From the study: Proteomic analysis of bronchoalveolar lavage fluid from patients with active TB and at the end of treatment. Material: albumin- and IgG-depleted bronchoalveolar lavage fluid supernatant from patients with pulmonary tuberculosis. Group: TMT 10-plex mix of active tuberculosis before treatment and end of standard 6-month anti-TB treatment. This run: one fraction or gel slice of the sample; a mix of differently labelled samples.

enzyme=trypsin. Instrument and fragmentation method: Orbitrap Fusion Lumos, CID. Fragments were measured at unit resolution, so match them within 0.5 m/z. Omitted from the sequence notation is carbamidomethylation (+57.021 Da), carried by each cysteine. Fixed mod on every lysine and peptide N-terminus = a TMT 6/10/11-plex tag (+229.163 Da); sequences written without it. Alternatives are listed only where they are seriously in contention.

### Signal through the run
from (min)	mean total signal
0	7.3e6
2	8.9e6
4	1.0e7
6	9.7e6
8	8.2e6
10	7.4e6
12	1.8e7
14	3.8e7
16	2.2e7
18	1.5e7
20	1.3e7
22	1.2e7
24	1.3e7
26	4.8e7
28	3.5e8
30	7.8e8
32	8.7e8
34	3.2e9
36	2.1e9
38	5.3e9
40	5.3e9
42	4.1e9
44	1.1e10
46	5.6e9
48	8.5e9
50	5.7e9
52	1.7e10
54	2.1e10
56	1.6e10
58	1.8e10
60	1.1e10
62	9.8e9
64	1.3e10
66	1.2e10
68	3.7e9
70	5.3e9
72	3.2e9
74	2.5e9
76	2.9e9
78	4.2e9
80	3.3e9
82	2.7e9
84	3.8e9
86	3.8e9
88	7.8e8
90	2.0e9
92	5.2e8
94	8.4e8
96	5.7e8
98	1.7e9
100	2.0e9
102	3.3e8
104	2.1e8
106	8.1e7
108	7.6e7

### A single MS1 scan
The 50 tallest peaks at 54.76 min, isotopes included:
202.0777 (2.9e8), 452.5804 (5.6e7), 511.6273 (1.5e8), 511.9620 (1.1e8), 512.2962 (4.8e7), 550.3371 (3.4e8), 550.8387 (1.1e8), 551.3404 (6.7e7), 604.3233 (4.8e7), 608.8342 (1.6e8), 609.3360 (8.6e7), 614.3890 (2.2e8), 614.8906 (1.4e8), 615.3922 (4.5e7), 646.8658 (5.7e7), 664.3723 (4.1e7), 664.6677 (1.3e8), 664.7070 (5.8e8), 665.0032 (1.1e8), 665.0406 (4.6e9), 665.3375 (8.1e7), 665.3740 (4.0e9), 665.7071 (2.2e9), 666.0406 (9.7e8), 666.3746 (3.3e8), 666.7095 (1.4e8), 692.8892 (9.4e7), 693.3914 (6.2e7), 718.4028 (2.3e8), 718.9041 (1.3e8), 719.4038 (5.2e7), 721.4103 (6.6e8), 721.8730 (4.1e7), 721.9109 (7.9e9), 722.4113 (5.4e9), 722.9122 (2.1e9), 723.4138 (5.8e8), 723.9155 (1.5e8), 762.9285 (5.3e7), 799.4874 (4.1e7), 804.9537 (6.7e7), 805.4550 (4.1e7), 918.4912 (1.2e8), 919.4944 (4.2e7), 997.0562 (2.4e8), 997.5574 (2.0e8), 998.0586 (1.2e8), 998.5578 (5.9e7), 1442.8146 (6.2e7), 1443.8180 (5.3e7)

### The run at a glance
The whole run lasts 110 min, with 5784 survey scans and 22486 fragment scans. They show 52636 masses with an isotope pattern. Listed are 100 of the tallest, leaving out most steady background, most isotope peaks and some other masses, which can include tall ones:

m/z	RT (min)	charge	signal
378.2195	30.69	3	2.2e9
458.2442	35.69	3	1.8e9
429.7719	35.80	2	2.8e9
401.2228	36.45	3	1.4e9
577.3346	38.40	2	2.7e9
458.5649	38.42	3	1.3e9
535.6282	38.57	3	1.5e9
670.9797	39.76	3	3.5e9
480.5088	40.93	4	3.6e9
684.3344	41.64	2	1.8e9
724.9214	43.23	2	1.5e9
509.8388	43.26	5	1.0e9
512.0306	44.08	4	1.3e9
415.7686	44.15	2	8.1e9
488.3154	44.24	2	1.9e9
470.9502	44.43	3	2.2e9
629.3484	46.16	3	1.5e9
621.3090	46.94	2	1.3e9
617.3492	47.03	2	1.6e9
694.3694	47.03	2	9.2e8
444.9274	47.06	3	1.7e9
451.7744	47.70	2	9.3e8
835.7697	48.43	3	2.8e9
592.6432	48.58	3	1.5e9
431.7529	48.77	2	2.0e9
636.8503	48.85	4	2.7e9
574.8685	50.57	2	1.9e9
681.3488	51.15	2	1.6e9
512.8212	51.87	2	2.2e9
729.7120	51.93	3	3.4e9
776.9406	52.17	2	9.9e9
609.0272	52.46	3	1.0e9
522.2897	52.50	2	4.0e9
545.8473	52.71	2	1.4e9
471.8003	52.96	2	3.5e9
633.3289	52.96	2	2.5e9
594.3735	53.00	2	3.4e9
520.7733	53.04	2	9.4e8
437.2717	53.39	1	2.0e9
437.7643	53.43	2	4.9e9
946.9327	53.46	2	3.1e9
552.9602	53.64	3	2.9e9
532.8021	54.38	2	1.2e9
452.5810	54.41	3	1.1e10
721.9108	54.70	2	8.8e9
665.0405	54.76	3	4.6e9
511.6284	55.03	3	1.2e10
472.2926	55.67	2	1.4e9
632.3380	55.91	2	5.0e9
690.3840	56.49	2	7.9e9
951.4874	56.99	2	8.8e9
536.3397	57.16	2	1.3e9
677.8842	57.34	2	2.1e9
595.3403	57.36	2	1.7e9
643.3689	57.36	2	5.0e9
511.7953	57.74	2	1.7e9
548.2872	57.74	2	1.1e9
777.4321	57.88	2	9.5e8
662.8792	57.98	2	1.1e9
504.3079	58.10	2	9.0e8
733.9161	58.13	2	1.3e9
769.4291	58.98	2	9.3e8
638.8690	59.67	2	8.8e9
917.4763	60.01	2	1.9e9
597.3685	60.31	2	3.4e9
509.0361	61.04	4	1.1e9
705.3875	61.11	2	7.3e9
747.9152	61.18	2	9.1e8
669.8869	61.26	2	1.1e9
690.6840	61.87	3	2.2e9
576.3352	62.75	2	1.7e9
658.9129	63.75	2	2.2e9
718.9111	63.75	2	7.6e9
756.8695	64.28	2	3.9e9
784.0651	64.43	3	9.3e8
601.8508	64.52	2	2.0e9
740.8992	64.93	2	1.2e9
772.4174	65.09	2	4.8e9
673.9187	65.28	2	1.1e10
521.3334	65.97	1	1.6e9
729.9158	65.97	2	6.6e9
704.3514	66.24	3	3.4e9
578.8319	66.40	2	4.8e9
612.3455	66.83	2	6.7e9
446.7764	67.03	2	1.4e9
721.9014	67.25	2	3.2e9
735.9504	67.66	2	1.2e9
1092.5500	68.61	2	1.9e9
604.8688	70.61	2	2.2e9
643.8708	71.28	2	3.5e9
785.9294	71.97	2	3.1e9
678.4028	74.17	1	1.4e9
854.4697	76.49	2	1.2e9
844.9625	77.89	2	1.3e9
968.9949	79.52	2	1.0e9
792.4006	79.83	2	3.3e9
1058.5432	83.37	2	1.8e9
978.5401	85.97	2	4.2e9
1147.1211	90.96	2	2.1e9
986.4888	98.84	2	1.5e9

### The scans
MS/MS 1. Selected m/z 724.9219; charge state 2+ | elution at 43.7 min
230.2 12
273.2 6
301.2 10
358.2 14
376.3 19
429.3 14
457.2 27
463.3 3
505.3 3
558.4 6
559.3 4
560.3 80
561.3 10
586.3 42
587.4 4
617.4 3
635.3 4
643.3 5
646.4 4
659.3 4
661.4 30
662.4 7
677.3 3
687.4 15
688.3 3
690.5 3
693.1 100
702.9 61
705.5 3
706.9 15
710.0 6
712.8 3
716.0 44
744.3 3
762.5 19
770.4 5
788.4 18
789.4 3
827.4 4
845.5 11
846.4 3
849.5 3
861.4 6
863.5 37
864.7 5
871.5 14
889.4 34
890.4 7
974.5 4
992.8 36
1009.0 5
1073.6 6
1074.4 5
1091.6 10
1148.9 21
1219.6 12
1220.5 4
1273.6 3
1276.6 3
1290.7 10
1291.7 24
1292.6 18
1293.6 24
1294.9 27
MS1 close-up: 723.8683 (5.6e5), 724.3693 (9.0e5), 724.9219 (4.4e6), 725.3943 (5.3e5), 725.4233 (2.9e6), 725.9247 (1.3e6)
Peak identities:
ion	m/z
y1 +K	376.3
y2 +S	463.3
y3 +P	560.3
y4 +T	661.4
y5 +T	762.5
y6 +T	863.5
y8 +VE	1091.6
b1 +A	301.2
b2 +G	358.2
b3 +V	457.2
b4 +E	586.3
b5 +T	687.4
b6 +T	788.4
b7 +T	889.4
y4-H2O	643.3
y6-H2O	845.5
y7-H2O	974.5
b6-H2O	770.4
b7-H2O	871.5
a1	273.2
a3	429.3
a4	558.4
a7	861.4
precursor-H2O 2+	716.0
y3 iso1	561.3
b4 iso1	587.4
y4 iso1	662.4
b5 iso1	688.3
b6 iso1	789.4
y6 iso1	864.7
b7 iso1	890.4
Putative IDs:
* AGVETTTPSK: 99%

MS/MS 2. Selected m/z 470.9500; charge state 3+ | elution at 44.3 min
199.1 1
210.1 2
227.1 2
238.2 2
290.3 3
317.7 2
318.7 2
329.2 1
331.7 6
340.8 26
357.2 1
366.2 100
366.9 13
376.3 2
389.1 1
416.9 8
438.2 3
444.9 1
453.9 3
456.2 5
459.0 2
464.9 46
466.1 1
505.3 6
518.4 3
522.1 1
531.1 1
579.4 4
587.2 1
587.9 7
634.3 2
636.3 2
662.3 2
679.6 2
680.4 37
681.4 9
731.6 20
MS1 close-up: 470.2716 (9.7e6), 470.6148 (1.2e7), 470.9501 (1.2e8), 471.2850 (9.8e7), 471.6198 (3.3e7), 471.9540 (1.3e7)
Peak identities:
ion	m/z
y1 +K	376.3
y2 +E	505.3
y3 +E	634.3
y4 +P	731.6
y4 2+	366.2
y5 2+ +T	416.9
b3 +VHL	579.4
b3 2+	290.3
b4 +T	680.4
b4 2+	340.8
b6 2+ +PE	453.9
b7 2+ +E	518.4
b4-H2O 2+	331.7
precursor-H2O 3+	464.9
b4 iso1	681.4
Putative IDs:
* VHLTPEEK: 99%

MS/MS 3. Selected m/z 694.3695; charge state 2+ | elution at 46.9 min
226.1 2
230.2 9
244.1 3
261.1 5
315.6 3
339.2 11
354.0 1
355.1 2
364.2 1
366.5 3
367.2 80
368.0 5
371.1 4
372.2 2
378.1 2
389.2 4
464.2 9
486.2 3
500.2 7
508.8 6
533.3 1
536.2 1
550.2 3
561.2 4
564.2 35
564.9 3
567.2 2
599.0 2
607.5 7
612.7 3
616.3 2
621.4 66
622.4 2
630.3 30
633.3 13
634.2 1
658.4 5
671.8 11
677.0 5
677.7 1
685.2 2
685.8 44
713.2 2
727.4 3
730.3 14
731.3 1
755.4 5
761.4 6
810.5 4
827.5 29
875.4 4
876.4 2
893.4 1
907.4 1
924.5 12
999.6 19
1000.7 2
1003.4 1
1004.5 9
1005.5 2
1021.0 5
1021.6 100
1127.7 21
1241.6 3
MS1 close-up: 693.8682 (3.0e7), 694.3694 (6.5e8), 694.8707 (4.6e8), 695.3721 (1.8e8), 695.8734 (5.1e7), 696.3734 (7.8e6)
Peak identities:
ion	m/z
y2 +NQ	261.1
y3 +Q	389.2
y4 +F	536.2
y5 +P	633.3
y6 +P	730.3
y7 +P	827.5
y8 +P	924.5
y9 +P	1021.6
b1 +H	367.2
b2 +P	464.2
b3 +P	561.2
b4 +P	658.4
b5 +P	755.4
b7 +PF	999.6
b8 +Q	1127.7
b8 2+	564.2
b9 +N	1241.6
b9 2+	621.4
y2-NH3	244.1
y3-H2O	371.1
y5-NH3	616.3
y6-NH3	713.2
y7-NH3	810.5
y9-NH3	1004.5
a1	339.2
a4	630.3
a5	727.4
precursor-H2O 2+	685.8
y5 iso1	634.2
y6 iso1	731.3
b7 iso1	1000.7
y9-NH3 iso1	1005.5
Putative IDs:
* HPPPPPFQNQ: 99%

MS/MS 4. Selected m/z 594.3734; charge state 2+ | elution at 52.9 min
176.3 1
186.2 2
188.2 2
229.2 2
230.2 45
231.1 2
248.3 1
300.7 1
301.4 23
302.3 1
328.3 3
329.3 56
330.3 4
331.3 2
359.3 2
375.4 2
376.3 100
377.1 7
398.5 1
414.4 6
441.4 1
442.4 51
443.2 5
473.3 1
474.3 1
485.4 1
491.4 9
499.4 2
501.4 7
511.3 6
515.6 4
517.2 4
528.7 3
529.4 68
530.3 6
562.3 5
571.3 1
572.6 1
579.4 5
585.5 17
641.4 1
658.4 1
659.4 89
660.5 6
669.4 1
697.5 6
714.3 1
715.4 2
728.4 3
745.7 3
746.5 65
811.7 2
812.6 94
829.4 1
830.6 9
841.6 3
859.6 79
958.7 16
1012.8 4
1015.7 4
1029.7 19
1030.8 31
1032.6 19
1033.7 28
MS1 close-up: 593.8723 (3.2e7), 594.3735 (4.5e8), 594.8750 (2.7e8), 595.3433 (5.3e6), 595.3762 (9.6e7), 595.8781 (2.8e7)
Peak identities:
ion	m/z
y1 +K	376.3
y2 +D	491.4
y3 +A	562.3
y4 +P	659.4
y5 +S	746.5
y6 +L	859.6
b1 +V	329.3
b2 +L	442.4
b3 +S	529.4
b5 +PA	697.5
b6 +D	812.6
y1-NH3	359.3
y5-H2O	728.4
y6-H2O	841.6
b3-H2O	511.3
a1	301.4
a2	414.4
a3	501.4
precursor-H2O 2+	585.5
y1 iso1	377.1
b2 iso1	443.2
b3 iso1	530.3
y4 iso1	660.5
Putative IDs:
* VLSPADK: 99%

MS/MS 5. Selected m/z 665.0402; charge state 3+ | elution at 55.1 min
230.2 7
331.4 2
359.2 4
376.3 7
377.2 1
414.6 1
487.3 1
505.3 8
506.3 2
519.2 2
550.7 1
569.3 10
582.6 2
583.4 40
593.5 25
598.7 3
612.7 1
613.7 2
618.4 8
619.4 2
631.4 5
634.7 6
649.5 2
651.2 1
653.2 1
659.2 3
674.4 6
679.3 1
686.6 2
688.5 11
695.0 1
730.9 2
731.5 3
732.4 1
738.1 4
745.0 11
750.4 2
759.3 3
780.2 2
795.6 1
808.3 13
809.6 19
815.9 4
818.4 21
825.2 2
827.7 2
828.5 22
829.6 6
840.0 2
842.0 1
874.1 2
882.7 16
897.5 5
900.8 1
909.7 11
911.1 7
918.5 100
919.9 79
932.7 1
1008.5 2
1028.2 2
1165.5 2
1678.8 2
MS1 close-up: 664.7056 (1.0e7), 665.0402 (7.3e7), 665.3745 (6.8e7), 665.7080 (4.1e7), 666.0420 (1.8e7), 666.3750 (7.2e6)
Peak identities:
ion	m/z
y1 +K	376.3
y2 +E	505.3
y3 +L	618.4
y4 +L	731.5
y5 +P	828.5
y6 2+ +K	593.5
y8 2+ +CE	738.1
y9 2+ +C	818.4
b1 +E	359.2
b2 +C	519.2
b3 +C	679.3
b4 +E	808.3
b5 +K	1165.5
b5 2+	583.4
b7 2+ +PL	688.5
b8 2+ +L	745.0
b9 2+ +E	809.6
precursor-H2O 3+	659.2
y1 iso1	377.2
y2 iso1	506.3
y3 iso1	619.4
y4 iso1	732.4
y5 iso1	829.6
Putative IDs:
* ECCEKPLLEK: 99%

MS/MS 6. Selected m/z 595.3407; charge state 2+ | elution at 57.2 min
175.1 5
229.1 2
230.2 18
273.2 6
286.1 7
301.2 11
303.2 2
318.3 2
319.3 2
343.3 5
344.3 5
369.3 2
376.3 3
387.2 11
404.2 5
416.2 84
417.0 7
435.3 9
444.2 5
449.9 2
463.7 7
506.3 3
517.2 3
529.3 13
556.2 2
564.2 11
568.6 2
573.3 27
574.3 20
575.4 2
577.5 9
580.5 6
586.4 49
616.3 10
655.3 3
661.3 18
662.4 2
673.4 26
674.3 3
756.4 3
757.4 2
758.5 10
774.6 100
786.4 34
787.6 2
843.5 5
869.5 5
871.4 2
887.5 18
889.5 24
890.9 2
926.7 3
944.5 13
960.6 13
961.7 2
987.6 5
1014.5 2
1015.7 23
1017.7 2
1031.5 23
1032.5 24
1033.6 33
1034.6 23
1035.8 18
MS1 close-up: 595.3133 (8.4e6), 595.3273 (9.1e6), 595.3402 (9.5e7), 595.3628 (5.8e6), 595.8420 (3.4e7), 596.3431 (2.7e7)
Peak identities:
ion	m/z
y1 +R	175.1
y3 +GA	303.2
y4 +T	404.2
y5 +I	517.2
y7 +SG	661.3
y8 +L	774.6
y9 +D	889.5
b1 +A	301.2
b2 +D	416.2
b3 +L	529.3
b4 +S	616.3
b5 +G	673.4
b6 +I	786.4
b7 +T	887.5
b8 +G	944.5
y2-NH3	229.1
y3-NH3	286.1
y4-NH3	387.2
y6-H2O	556.2
y8-H2O	756.4
y9-H2O	871.4
b5-H2O	655.3
b7-H2O	869.5
a1	273.2
a6	758.5
a9	987.6
precursor-H2O 2+	586.4
b2 iso1	417.0
y7 iso1	662.4
b5 iso1	674.3
b6 iso1	787.6
Putative IDs:
* ADLSGITGAR: 99%

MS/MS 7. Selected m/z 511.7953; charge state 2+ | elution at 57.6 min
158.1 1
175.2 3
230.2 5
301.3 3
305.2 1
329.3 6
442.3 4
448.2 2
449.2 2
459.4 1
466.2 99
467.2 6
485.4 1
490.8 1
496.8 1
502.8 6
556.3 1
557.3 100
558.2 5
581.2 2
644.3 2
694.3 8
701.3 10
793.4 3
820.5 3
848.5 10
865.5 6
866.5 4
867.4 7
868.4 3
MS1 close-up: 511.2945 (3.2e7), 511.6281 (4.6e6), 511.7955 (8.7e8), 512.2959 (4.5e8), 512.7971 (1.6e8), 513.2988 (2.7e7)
Peak identities:
ion	m/z
y1 +R	175.2
y4 +SGF	466.2
y5 +D	581.2
y6 +L	694.3
b1 +V	329.3
b2 +L	442.3
b3 +D	557.3
b4 +S	644.3
b5 +G	701.3
b6 +F	848.5
y1-NH3	158.1
y4-H2O	448.2
y4-NH3	449.2
a1	301.3
a6	820.5
precursor-H2O 2+	502.8
y4 iso1	467.2
b3 iso1	558.2
Putative IDs:
* VLDSGFR: 99%

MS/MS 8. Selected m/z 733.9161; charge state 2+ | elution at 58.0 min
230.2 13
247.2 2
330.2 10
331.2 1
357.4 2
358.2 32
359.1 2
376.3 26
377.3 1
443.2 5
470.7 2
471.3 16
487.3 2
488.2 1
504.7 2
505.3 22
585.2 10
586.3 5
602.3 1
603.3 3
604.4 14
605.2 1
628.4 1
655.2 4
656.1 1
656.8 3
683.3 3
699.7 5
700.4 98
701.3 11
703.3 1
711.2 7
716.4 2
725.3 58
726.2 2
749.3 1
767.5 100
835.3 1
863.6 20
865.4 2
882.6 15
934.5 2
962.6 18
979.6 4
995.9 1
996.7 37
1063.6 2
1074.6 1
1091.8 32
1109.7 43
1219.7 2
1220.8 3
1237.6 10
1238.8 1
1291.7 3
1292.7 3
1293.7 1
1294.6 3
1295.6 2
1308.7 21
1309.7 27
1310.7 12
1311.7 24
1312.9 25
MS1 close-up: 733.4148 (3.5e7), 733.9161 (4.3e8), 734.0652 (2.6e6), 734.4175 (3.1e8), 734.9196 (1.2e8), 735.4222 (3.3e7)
Peak identities:
ion	m/z
y1 +K	376.3
y2 +E	505.3
y3 +V	604.4
y4 +Y	767.5
y5 +D	882.6
y6 +N	996.7
y7 +I	1109.7
b1 +Q	358.2
b2 +I	471.3
b3 +N	585.2
b4 +D	700.4
b5 +Y	863.6
b6 +V	962.6
b7 +E	1091.8
y2-H2O	487.3
y6-NH3	979.6
b4-NH3	683.3
a1	330.2
a2	443.2
a7	1063.6
precursor-H2O 2+	725.3
b1 iso1	359.1
y1 iso1	377.3
y3 iso1	605.2
b4 iso1	701.3
Putative IDs:
* QINDYVEK: 99%

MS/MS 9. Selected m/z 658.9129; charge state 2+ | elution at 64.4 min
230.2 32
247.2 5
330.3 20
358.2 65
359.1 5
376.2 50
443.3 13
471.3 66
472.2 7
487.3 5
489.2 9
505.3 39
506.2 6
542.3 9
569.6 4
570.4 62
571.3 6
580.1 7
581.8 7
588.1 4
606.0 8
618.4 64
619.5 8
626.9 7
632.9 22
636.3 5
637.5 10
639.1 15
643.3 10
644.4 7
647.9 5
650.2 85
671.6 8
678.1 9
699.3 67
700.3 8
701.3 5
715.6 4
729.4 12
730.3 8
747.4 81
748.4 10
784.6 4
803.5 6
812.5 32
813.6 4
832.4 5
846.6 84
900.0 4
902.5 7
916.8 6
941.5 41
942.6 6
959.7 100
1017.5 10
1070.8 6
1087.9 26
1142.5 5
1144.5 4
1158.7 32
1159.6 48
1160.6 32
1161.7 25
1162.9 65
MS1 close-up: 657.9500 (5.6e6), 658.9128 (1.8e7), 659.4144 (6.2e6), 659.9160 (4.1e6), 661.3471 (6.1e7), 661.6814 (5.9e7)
Peak identities:
ion	m/z
y1 +K	376.2
y2 +E	505.3
y3 +I	618.4
y4 +E	747.4
y5 +V	846.6
y6 +L	959.7
b1 +Q	358.2
b2 +L	471.3
b3 +V	570.4
b4 +E	699.3
b5 +I	812.5
b6 +E	941.5
y2-H2O	487.3
y4-H2O	729.4
a1	330.3
a2	443.3
a3	542.3
precursor-H2O 2+	650.2
b1 iso1	359.1
b2 iso1	472.2
y2 iso1	506.2
b3 iso1	571.3
y3 iso1	619.5
b4 iso1	700.3
y4 iso1	748.4
b5 iso1	813.6
Putative IDs:
* QLVEIEK: 99%

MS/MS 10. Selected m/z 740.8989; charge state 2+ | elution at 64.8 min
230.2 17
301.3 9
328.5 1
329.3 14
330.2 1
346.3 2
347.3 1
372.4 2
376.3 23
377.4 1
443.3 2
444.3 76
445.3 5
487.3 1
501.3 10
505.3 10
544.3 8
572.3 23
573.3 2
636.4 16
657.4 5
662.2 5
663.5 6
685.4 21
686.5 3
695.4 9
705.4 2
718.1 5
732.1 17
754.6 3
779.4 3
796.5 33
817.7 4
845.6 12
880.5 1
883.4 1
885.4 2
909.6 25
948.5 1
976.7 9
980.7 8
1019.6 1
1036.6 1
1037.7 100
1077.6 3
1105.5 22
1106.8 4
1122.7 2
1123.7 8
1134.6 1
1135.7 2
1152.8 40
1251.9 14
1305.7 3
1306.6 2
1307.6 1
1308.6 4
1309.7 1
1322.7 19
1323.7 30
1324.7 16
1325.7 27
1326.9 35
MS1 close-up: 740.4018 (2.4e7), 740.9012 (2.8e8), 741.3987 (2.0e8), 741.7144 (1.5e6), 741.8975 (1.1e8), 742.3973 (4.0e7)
Peak identities:
ion	m/z
y1 +K	376.3
y2 +E	505.3
y3 +M	636.4
y4 +C	796.5
y5 +L	909.6
y6 +A	980.7
y7 +G	1037.7
y8 +D	1152.8
b1 +V	329.3
b2 +D	444.3
b3 +G	501.3
b4 +A	572.3
b5 +L	685.4
b6 +C	845.6
b7 +M	976.7
b8 +E	1105.5
y4-NH3	779.4
a1	301.3
a4	544.3
a5	657.4
a8	1077.6
precursor-H2O 2+	732.1
y1 iso1	377.4
b2 iso1	445.3
b4 iso1	573.3
b5 iso1	686.5
Putative IDs:
* VDGALCMEK: 99%

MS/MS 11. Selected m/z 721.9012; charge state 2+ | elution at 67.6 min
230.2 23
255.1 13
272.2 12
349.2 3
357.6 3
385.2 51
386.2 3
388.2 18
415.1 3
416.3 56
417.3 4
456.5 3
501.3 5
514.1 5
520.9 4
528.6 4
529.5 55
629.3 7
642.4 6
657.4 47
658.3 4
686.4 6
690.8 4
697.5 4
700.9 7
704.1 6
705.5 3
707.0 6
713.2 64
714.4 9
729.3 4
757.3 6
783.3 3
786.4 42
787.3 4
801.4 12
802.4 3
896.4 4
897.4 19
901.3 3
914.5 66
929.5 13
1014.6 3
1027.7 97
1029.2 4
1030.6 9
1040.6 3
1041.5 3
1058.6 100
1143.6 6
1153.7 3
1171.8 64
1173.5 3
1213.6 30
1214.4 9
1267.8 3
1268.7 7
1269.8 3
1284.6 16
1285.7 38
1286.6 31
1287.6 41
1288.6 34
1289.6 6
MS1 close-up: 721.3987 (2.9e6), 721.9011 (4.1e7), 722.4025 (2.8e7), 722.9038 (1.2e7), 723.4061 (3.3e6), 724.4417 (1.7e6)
Peak identities:
ion	m/z
y2 +PR	272.2
y3 +L	385.2
y5 +QE	642.4
y6 +S	729.3
y7 +G	786.4
y8 +Q	914.5
y9 +L	1027.7
b1 +W	416.3
b2 +L	529.5
b3 +Q	657.4
b4 +G	714.4
b5 +S	801.4
b6 +Q	929.5
b7 +E	1058.6
b8 +L	1171.8
b9 +P	1268.7
y2-NH3	255.1
y8-H2O	896.4
y8-NH3	897.4
b4-NH3	697.5
b7-H2O	1040.6
b8-H2O	1153.7
a1	388.2
a2	501.3
a3	629.3
a4	686.4
a7	1030.6
a8	1143.6
precursor-H2O 2+	713.2
y3 iso1	386.2
b1 iso1	417.3
b3 iso1	658.3
y7 iso1	787.3
b5 iso1	802.4
b9 iso1	1269.8
Putative IDs:
* WLQGSQELPR: 99%

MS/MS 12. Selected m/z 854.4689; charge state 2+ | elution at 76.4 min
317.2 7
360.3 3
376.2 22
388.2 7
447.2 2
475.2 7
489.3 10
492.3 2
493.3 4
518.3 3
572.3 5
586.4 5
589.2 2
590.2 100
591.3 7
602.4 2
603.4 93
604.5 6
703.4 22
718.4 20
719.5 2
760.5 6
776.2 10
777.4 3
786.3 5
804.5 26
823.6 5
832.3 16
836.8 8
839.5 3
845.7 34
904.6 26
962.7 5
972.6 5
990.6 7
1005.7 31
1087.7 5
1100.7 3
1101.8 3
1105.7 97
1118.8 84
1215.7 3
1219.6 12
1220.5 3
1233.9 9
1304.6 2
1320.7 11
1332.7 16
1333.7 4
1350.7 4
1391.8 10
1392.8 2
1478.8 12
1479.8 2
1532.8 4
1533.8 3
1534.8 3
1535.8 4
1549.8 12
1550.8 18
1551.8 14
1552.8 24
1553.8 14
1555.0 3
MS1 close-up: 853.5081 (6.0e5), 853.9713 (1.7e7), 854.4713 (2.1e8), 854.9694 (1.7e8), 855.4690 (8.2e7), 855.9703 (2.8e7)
Peak identities:
ion	m/z
y1 +K	376.2
y2 +L	489.3
y3 +N	603.4
y4 +D	718.4
y5 +W	904.6
y6 +T	1005.7
y7 +L	1118.8
y8 +D	1233.9
y9 +S	1320.7
y10 +A	1391.8
b1 +S	317.2
b2 +A	388.2
b3 +S	475.2
b4 +D	590.2
b5 +L	703.4
b6 +T	804.5
b7 +W	990.6
b8 +D	1105.7
b9 +N	1219.6
b10 +L	1332.7
y3-NH3	586.4
y7-H2O	1100.7
y7-NH3	1101.8
y8-H2O	1215.7
b4-H2O	572.3
b6-H2O	786.3
b7-H2O	972.6
b8-H2O	1087.7
a2	360.3
a3	447.2
a10	1304.6
precursor-H2O 2+	845.7
b4 iso1	591.3
y3 iso1	604.5
y4 iso1	719.5
b9 iso1	1220.5
b10 iso1	1333.7
y10 iso1	1392.8
Putative IDs:
* SASDLTWDNLK: 99%

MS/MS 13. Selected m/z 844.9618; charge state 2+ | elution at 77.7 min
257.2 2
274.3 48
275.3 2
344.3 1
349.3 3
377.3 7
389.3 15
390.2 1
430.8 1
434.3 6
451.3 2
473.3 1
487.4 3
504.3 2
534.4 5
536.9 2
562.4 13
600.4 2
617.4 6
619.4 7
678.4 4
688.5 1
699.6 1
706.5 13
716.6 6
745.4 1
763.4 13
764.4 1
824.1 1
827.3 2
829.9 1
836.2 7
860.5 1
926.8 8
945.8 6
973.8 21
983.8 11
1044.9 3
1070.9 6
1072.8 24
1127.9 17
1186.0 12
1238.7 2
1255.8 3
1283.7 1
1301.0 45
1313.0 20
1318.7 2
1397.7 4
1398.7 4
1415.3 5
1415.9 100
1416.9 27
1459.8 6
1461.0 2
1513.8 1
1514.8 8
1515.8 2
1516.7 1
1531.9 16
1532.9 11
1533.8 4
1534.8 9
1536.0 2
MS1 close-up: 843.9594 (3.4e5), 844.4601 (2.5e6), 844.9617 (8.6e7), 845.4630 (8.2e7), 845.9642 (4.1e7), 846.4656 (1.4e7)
Peak identities:
ion	m/z
y2 +VR	274.3
y3 +D	389.3
y4 +D	504.3
y5 +L	617.4
y6 +V	716.6
y8 +PI	926.8
y9 +G	983.8
y10 +S	1070.9
y11 +G	1127.9
y12 +Q	1255.8
y13 +G	1313.0
b1 +F	377.3
b2 +G	434.3
b3 +Q	562.4
b4 +G	619.4
b5 +S	706.5
b6 +G	763.4
b8 +PI	973.8
b9 +V	1072.8
b10 +L	1186.0
b11 +D	1301.0
b12 +D	1415.9
b13 +V	1514.8
y2-NH3	257.2
y4-NH3	487.4
y5-NH3	600.4
y12-NH3	1238.7
b5-H2O	688.5
b12-H2O	1397.7
b12-NH3	1398.7
a1	349.3
a3	534.4
a5	678.4
a8	945.8
a9	1044.9
precursor-H2O 2+	836.2
y3 iso1	390.2
b6 iso1	764.4
b12 iso1	1416.9
b13 iso1	1515.8
Putative IDs:
* FGQGSGPIVLDDVR: 99%

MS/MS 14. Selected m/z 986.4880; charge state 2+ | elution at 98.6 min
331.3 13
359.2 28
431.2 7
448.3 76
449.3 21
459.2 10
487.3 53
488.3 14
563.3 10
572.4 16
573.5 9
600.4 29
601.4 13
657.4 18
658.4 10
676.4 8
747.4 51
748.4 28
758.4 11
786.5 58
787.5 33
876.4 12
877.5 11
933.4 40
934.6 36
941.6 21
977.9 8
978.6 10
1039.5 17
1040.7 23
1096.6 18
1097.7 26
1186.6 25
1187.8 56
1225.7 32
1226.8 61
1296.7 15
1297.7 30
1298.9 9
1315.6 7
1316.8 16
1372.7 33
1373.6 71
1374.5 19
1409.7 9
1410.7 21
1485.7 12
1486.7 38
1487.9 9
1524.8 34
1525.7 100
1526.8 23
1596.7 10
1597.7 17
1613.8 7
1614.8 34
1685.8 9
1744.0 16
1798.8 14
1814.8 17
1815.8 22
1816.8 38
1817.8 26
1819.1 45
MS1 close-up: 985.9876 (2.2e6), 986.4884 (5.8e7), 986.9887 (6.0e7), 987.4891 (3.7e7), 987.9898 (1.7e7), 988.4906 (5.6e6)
Peak identities:
ion	m/z
y3 +CLR	448.3
y4 +D	563.3
y5 +L	676.4
y6 +A	747.4
y7 +E	876.4
y8 +Y	1039.5
y9 +F	1186.6
y10 +E	1315.6
y11 +G	1372.7
y12 +L	1485.7
y13 +Q	1613.8
b1 +E	359.2
b2 +Q	487.3
b3 +L	600.4
b4 +G	657.4
b5 +E	786.5
b6 +F	933.4
b7 +Y	1096.6
b8 +E	1225.7
b9 +A	1296.7
b10 +L	1409.7
b11 +D	1524.8
y3-NH3	431.2
y10-H2O	1297.7
y13-NH3	1596.7
a1	331.3
a2	459.2
a3	572.4
a5	758.4
y3 iso1	449.3
b2 iso1	488.3
b3 iso1	601.4
y6 iso1	748.4
b5 iso1	787.5
Putative IDs:
* EQLGEFYEALDCLR: 99%

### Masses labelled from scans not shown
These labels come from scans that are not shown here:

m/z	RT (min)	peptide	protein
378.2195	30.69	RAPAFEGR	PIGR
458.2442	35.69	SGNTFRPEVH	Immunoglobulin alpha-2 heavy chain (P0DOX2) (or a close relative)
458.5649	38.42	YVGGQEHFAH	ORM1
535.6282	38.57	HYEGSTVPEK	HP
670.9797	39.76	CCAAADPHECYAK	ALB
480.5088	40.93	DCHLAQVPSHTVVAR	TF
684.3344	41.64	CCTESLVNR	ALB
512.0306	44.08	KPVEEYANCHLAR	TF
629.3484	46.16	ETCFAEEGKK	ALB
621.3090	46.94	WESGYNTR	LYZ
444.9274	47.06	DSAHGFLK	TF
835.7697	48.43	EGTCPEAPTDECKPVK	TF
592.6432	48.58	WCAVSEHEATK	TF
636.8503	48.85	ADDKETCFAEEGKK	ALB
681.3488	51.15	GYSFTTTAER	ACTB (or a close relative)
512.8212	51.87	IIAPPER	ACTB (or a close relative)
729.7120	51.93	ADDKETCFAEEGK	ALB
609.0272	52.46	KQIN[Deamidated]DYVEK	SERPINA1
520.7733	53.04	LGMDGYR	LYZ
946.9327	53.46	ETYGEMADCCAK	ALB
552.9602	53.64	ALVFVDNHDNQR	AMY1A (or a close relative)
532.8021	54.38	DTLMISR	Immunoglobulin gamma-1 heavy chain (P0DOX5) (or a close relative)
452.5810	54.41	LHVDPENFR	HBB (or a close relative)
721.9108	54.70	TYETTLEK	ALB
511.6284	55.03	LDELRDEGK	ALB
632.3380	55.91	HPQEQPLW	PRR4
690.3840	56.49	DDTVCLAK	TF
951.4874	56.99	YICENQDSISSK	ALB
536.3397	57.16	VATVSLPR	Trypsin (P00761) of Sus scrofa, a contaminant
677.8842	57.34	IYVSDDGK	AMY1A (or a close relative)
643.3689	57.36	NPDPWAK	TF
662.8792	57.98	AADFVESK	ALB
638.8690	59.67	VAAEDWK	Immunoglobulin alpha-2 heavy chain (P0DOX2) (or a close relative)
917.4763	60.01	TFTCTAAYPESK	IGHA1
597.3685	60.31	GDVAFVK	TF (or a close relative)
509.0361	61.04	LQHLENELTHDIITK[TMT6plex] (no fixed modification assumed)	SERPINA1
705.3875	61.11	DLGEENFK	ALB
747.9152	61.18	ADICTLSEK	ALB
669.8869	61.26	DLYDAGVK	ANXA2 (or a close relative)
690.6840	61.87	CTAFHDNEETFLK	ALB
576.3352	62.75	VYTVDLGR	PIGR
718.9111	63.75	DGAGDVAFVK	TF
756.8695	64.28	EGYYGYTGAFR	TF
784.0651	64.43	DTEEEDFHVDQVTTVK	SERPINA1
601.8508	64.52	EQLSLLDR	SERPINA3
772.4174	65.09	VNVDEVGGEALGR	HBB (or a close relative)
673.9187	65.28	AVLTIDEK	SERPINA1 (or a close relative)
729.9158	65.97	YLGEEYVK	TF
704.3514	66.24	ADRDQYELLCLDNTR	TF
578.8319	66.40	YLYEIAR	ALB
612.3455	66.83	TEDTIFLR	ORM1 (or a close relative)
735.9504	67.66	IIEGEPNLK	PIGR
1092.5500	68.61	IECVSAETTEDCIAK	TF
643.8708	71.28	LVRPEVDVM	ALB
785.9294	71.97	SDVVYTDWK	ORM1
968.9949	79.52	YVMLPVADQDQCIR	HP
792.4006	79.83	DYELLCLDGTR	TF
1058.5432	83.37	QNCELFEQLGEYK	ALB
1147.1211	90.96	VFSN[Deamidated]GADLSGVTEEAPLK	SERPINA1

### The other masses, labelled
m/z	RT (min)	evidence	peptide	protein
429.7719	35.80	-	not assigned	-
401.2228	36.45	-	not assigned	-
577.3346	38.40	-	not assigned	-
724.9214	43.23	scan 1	AGVETTTPSK	IGLC2 (or a close relative)
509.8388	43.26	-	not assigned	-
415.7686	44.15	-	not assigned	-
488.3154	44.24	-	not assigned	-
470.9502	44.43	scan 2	VHLTPEEK	HBB (or a close relative)
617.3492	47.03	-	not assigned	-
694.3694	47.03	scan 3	HPPPPPFQNQ	PRR4
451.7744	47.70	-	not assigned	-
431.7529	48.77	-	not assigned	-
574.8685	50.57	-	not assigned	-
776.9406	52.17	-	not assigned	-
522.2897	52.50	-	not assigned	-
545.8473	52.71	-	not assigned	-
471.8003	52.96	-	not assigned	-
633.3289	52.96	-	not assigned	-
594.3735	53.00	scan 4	VLSPADK	HBA1 (or a close relative)
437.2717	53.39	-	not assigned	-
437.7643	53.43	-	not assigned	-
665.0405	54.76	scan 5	ECCEKPLLEK	ALB
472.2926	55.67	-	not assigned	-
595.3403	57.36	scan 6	ADLSGITGAR	SERPINA3
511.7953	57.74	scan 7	VLDSGFR	PIGR
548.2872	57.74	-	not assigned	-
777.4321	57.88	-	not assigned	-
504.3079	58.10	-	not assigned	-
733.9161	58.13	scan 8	QINDYVEK	SERPINA1
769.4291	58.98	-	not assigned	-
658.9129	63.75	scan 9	QLVEIEK	HP (or a close relative)
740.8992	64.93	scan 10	VDGALCMEK	HPX
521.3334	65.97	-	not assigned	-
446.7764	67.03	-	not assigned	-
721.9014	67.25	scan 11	WLQGSQELPR	Immunoglobulin alpha-2 heavy chain (P0DOX2) (or a close relative)
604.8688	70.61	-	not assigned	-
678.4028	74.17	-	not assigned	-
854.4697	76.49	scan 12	SASDLTWDNLK	TF
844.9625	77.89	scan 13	FGQGSGPIVLDDVR	DMBT1
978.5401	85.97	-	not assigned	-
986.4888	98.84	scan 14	EQLGEFYEALDCLR	ORM1

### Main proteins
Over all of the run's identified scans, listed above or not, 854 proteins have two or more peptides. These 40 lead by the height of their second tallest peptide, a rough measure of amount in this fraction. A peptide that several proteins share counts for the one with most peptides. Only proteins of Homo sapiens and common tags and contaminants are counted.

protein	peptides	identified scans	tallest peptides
Albumin (ALB, P02768)	158	404	1.4e10 1.2e10 8.8e9
Serotransferrin (TF, P02787)	95	220	7.9e9 7.6e9 6.6e9
Hemoglobin subunit beta (HBB, P68871)	18	37	1.1e10 4.8e9 2.2e9
Hemoglobin subunit alpha (HBA1, P69905)	15	27	4.5e9 3.4e9 8.5e8
Immunoglobulin alpha-2 heavy chain (P0DOX2)	39	68	8.8e9 3.2e9 1.8e9
Alpha-1-acid glycoprotein 1 (ORM1, P02763)	23	60	6.7e9 3.1e9 1.5e9
Alpha-1-antitrypsin (SERPINA1, P01009)	66	163	1.1e10 2.1e9 1.3e9
Alpha-amylase 1A (AMY1A, P0DUB6)	43	75	2.9e9 2.1e9 7.1e8
Polymeric immunoglobulin receptor (PIGR, P01833)	63	99	2.2e9 1.7e9 1.7e9
Alpha-1-antichymotrypsin (SERPINA3, P01011)	28	55	2.0e9 1.7e9 2.5e8
Actin, cytoplasmic 1 (ACTB, P60709)	40	75	2.2e9 1.6e9 6.5e8
Haptoglobin (HP, P00738)	38	73	2.2e9 1.5e9 1.0e9
Lysozyme C (LYZ, P61626)	12	22	1.3e9 9.4e8 2.9e8
Proline-rich protein 4 (PRR4, Q16378)	15	29	5.0e9 9.2e8 2.6e8
Hemopexin (HPX, P02790)	31	58	1.2e9 8.7e8 5.3e8
Ceruloplasmin (CP, P00450)	72	93	7.3e8 7.0e8 4.7e8
Alpha-2-HS-glycoprotein (AHSG, P02765)	9	13	7.0e8 6.8e8 6.2e7
Vitamin D-binding protein (GC, P02774)	29	42	1.5e9 6.6e8 2.8e8
Protein S100-A8 (S100A8, P05109)	6	12	8.0e8 6.1e8 2.2e8
Immunoglobulin heavy constant alpha 1 (IGHA1, P01876)	17	30	1.9e9 5.7e8 2.1e8
Mucin-5B (MUC5B, Q9HC84)	83	100	1.1e9 5.4e8 3.8e8
Alpha-2-macroglobulin (A2M, P01023)	93	131	6.9e8 4.6e8 4.2e8
Gelsolin (GSN, P06396)	47	60	4.7e8 4.5e8 1.8e8
Protein S100-A9 (S100A9, P06702)	8	20	8.6e8 4.5e8 2.2e7
Histone H3.1 (H3C1, P68431) (or a close relative)	3	4	5.0e8 4.5e8 3.7e6
Fibrinogen gamma chain (FGG, P02679)	29	43	6.3e8 3.9e8 3.1e8
Apolipoprotein A-I (APOA1, P02647)	17	25	5.1e8 3.9e8 1.7e8
Zinc-alpha-2-glycoprotein (AZGP1, P25311)	14	21	4.4e8 3.9e8 3.2e8
Trypsin (P00761, Sus scrofa), a common contaminant	10	19	1.3e9 3.8e8 2.9e8
Annexin A2 (ANXA2, P07355)	20	29	1.1e9 3.6e8 2.7e8
Immunoglobulin lambda constant 2 (IGLC2, P0DOY2) (or a close relative)	3	9	1.5e9 3.5e8 1.0e7
Heat shock protein HSP 90-alpha (HSP90AA1, P07900)	31	41	3.6e8 3.2e8 1.7e8
Complement C3 (C3, P01024)	77	97	4.2e8 3.1e8 2.9e8
Plastin-2 (LCP1, P13796)	35	62	3.7e8 2.9e8 2.7e8
Antithrombin-III (SERPINC1, P01008)	17	36	3.0e8 2.9e8 1.6e8
Galectin-3-binding protein (LGALS3BP, Q08380)	19	22	2.9e8 2.9e8 2.3e8
IgGFc-binding protein (FCGBP, Q9Y6R7)	69	75	3.5e8 2.8e8 2.3e8
Immunoglobulin heavy constant mu (IGHM, P01871)	17	24	6.0e8 2.8e8 2.6e8
Plasma protease C1 inhibitor (SERPING1, P05155)	10	17	2.9e8 2.5e8 1.2e7
Annexin A5 (ANXA5, P08758)	18	22	2.4e8 2.4e8 1.5e8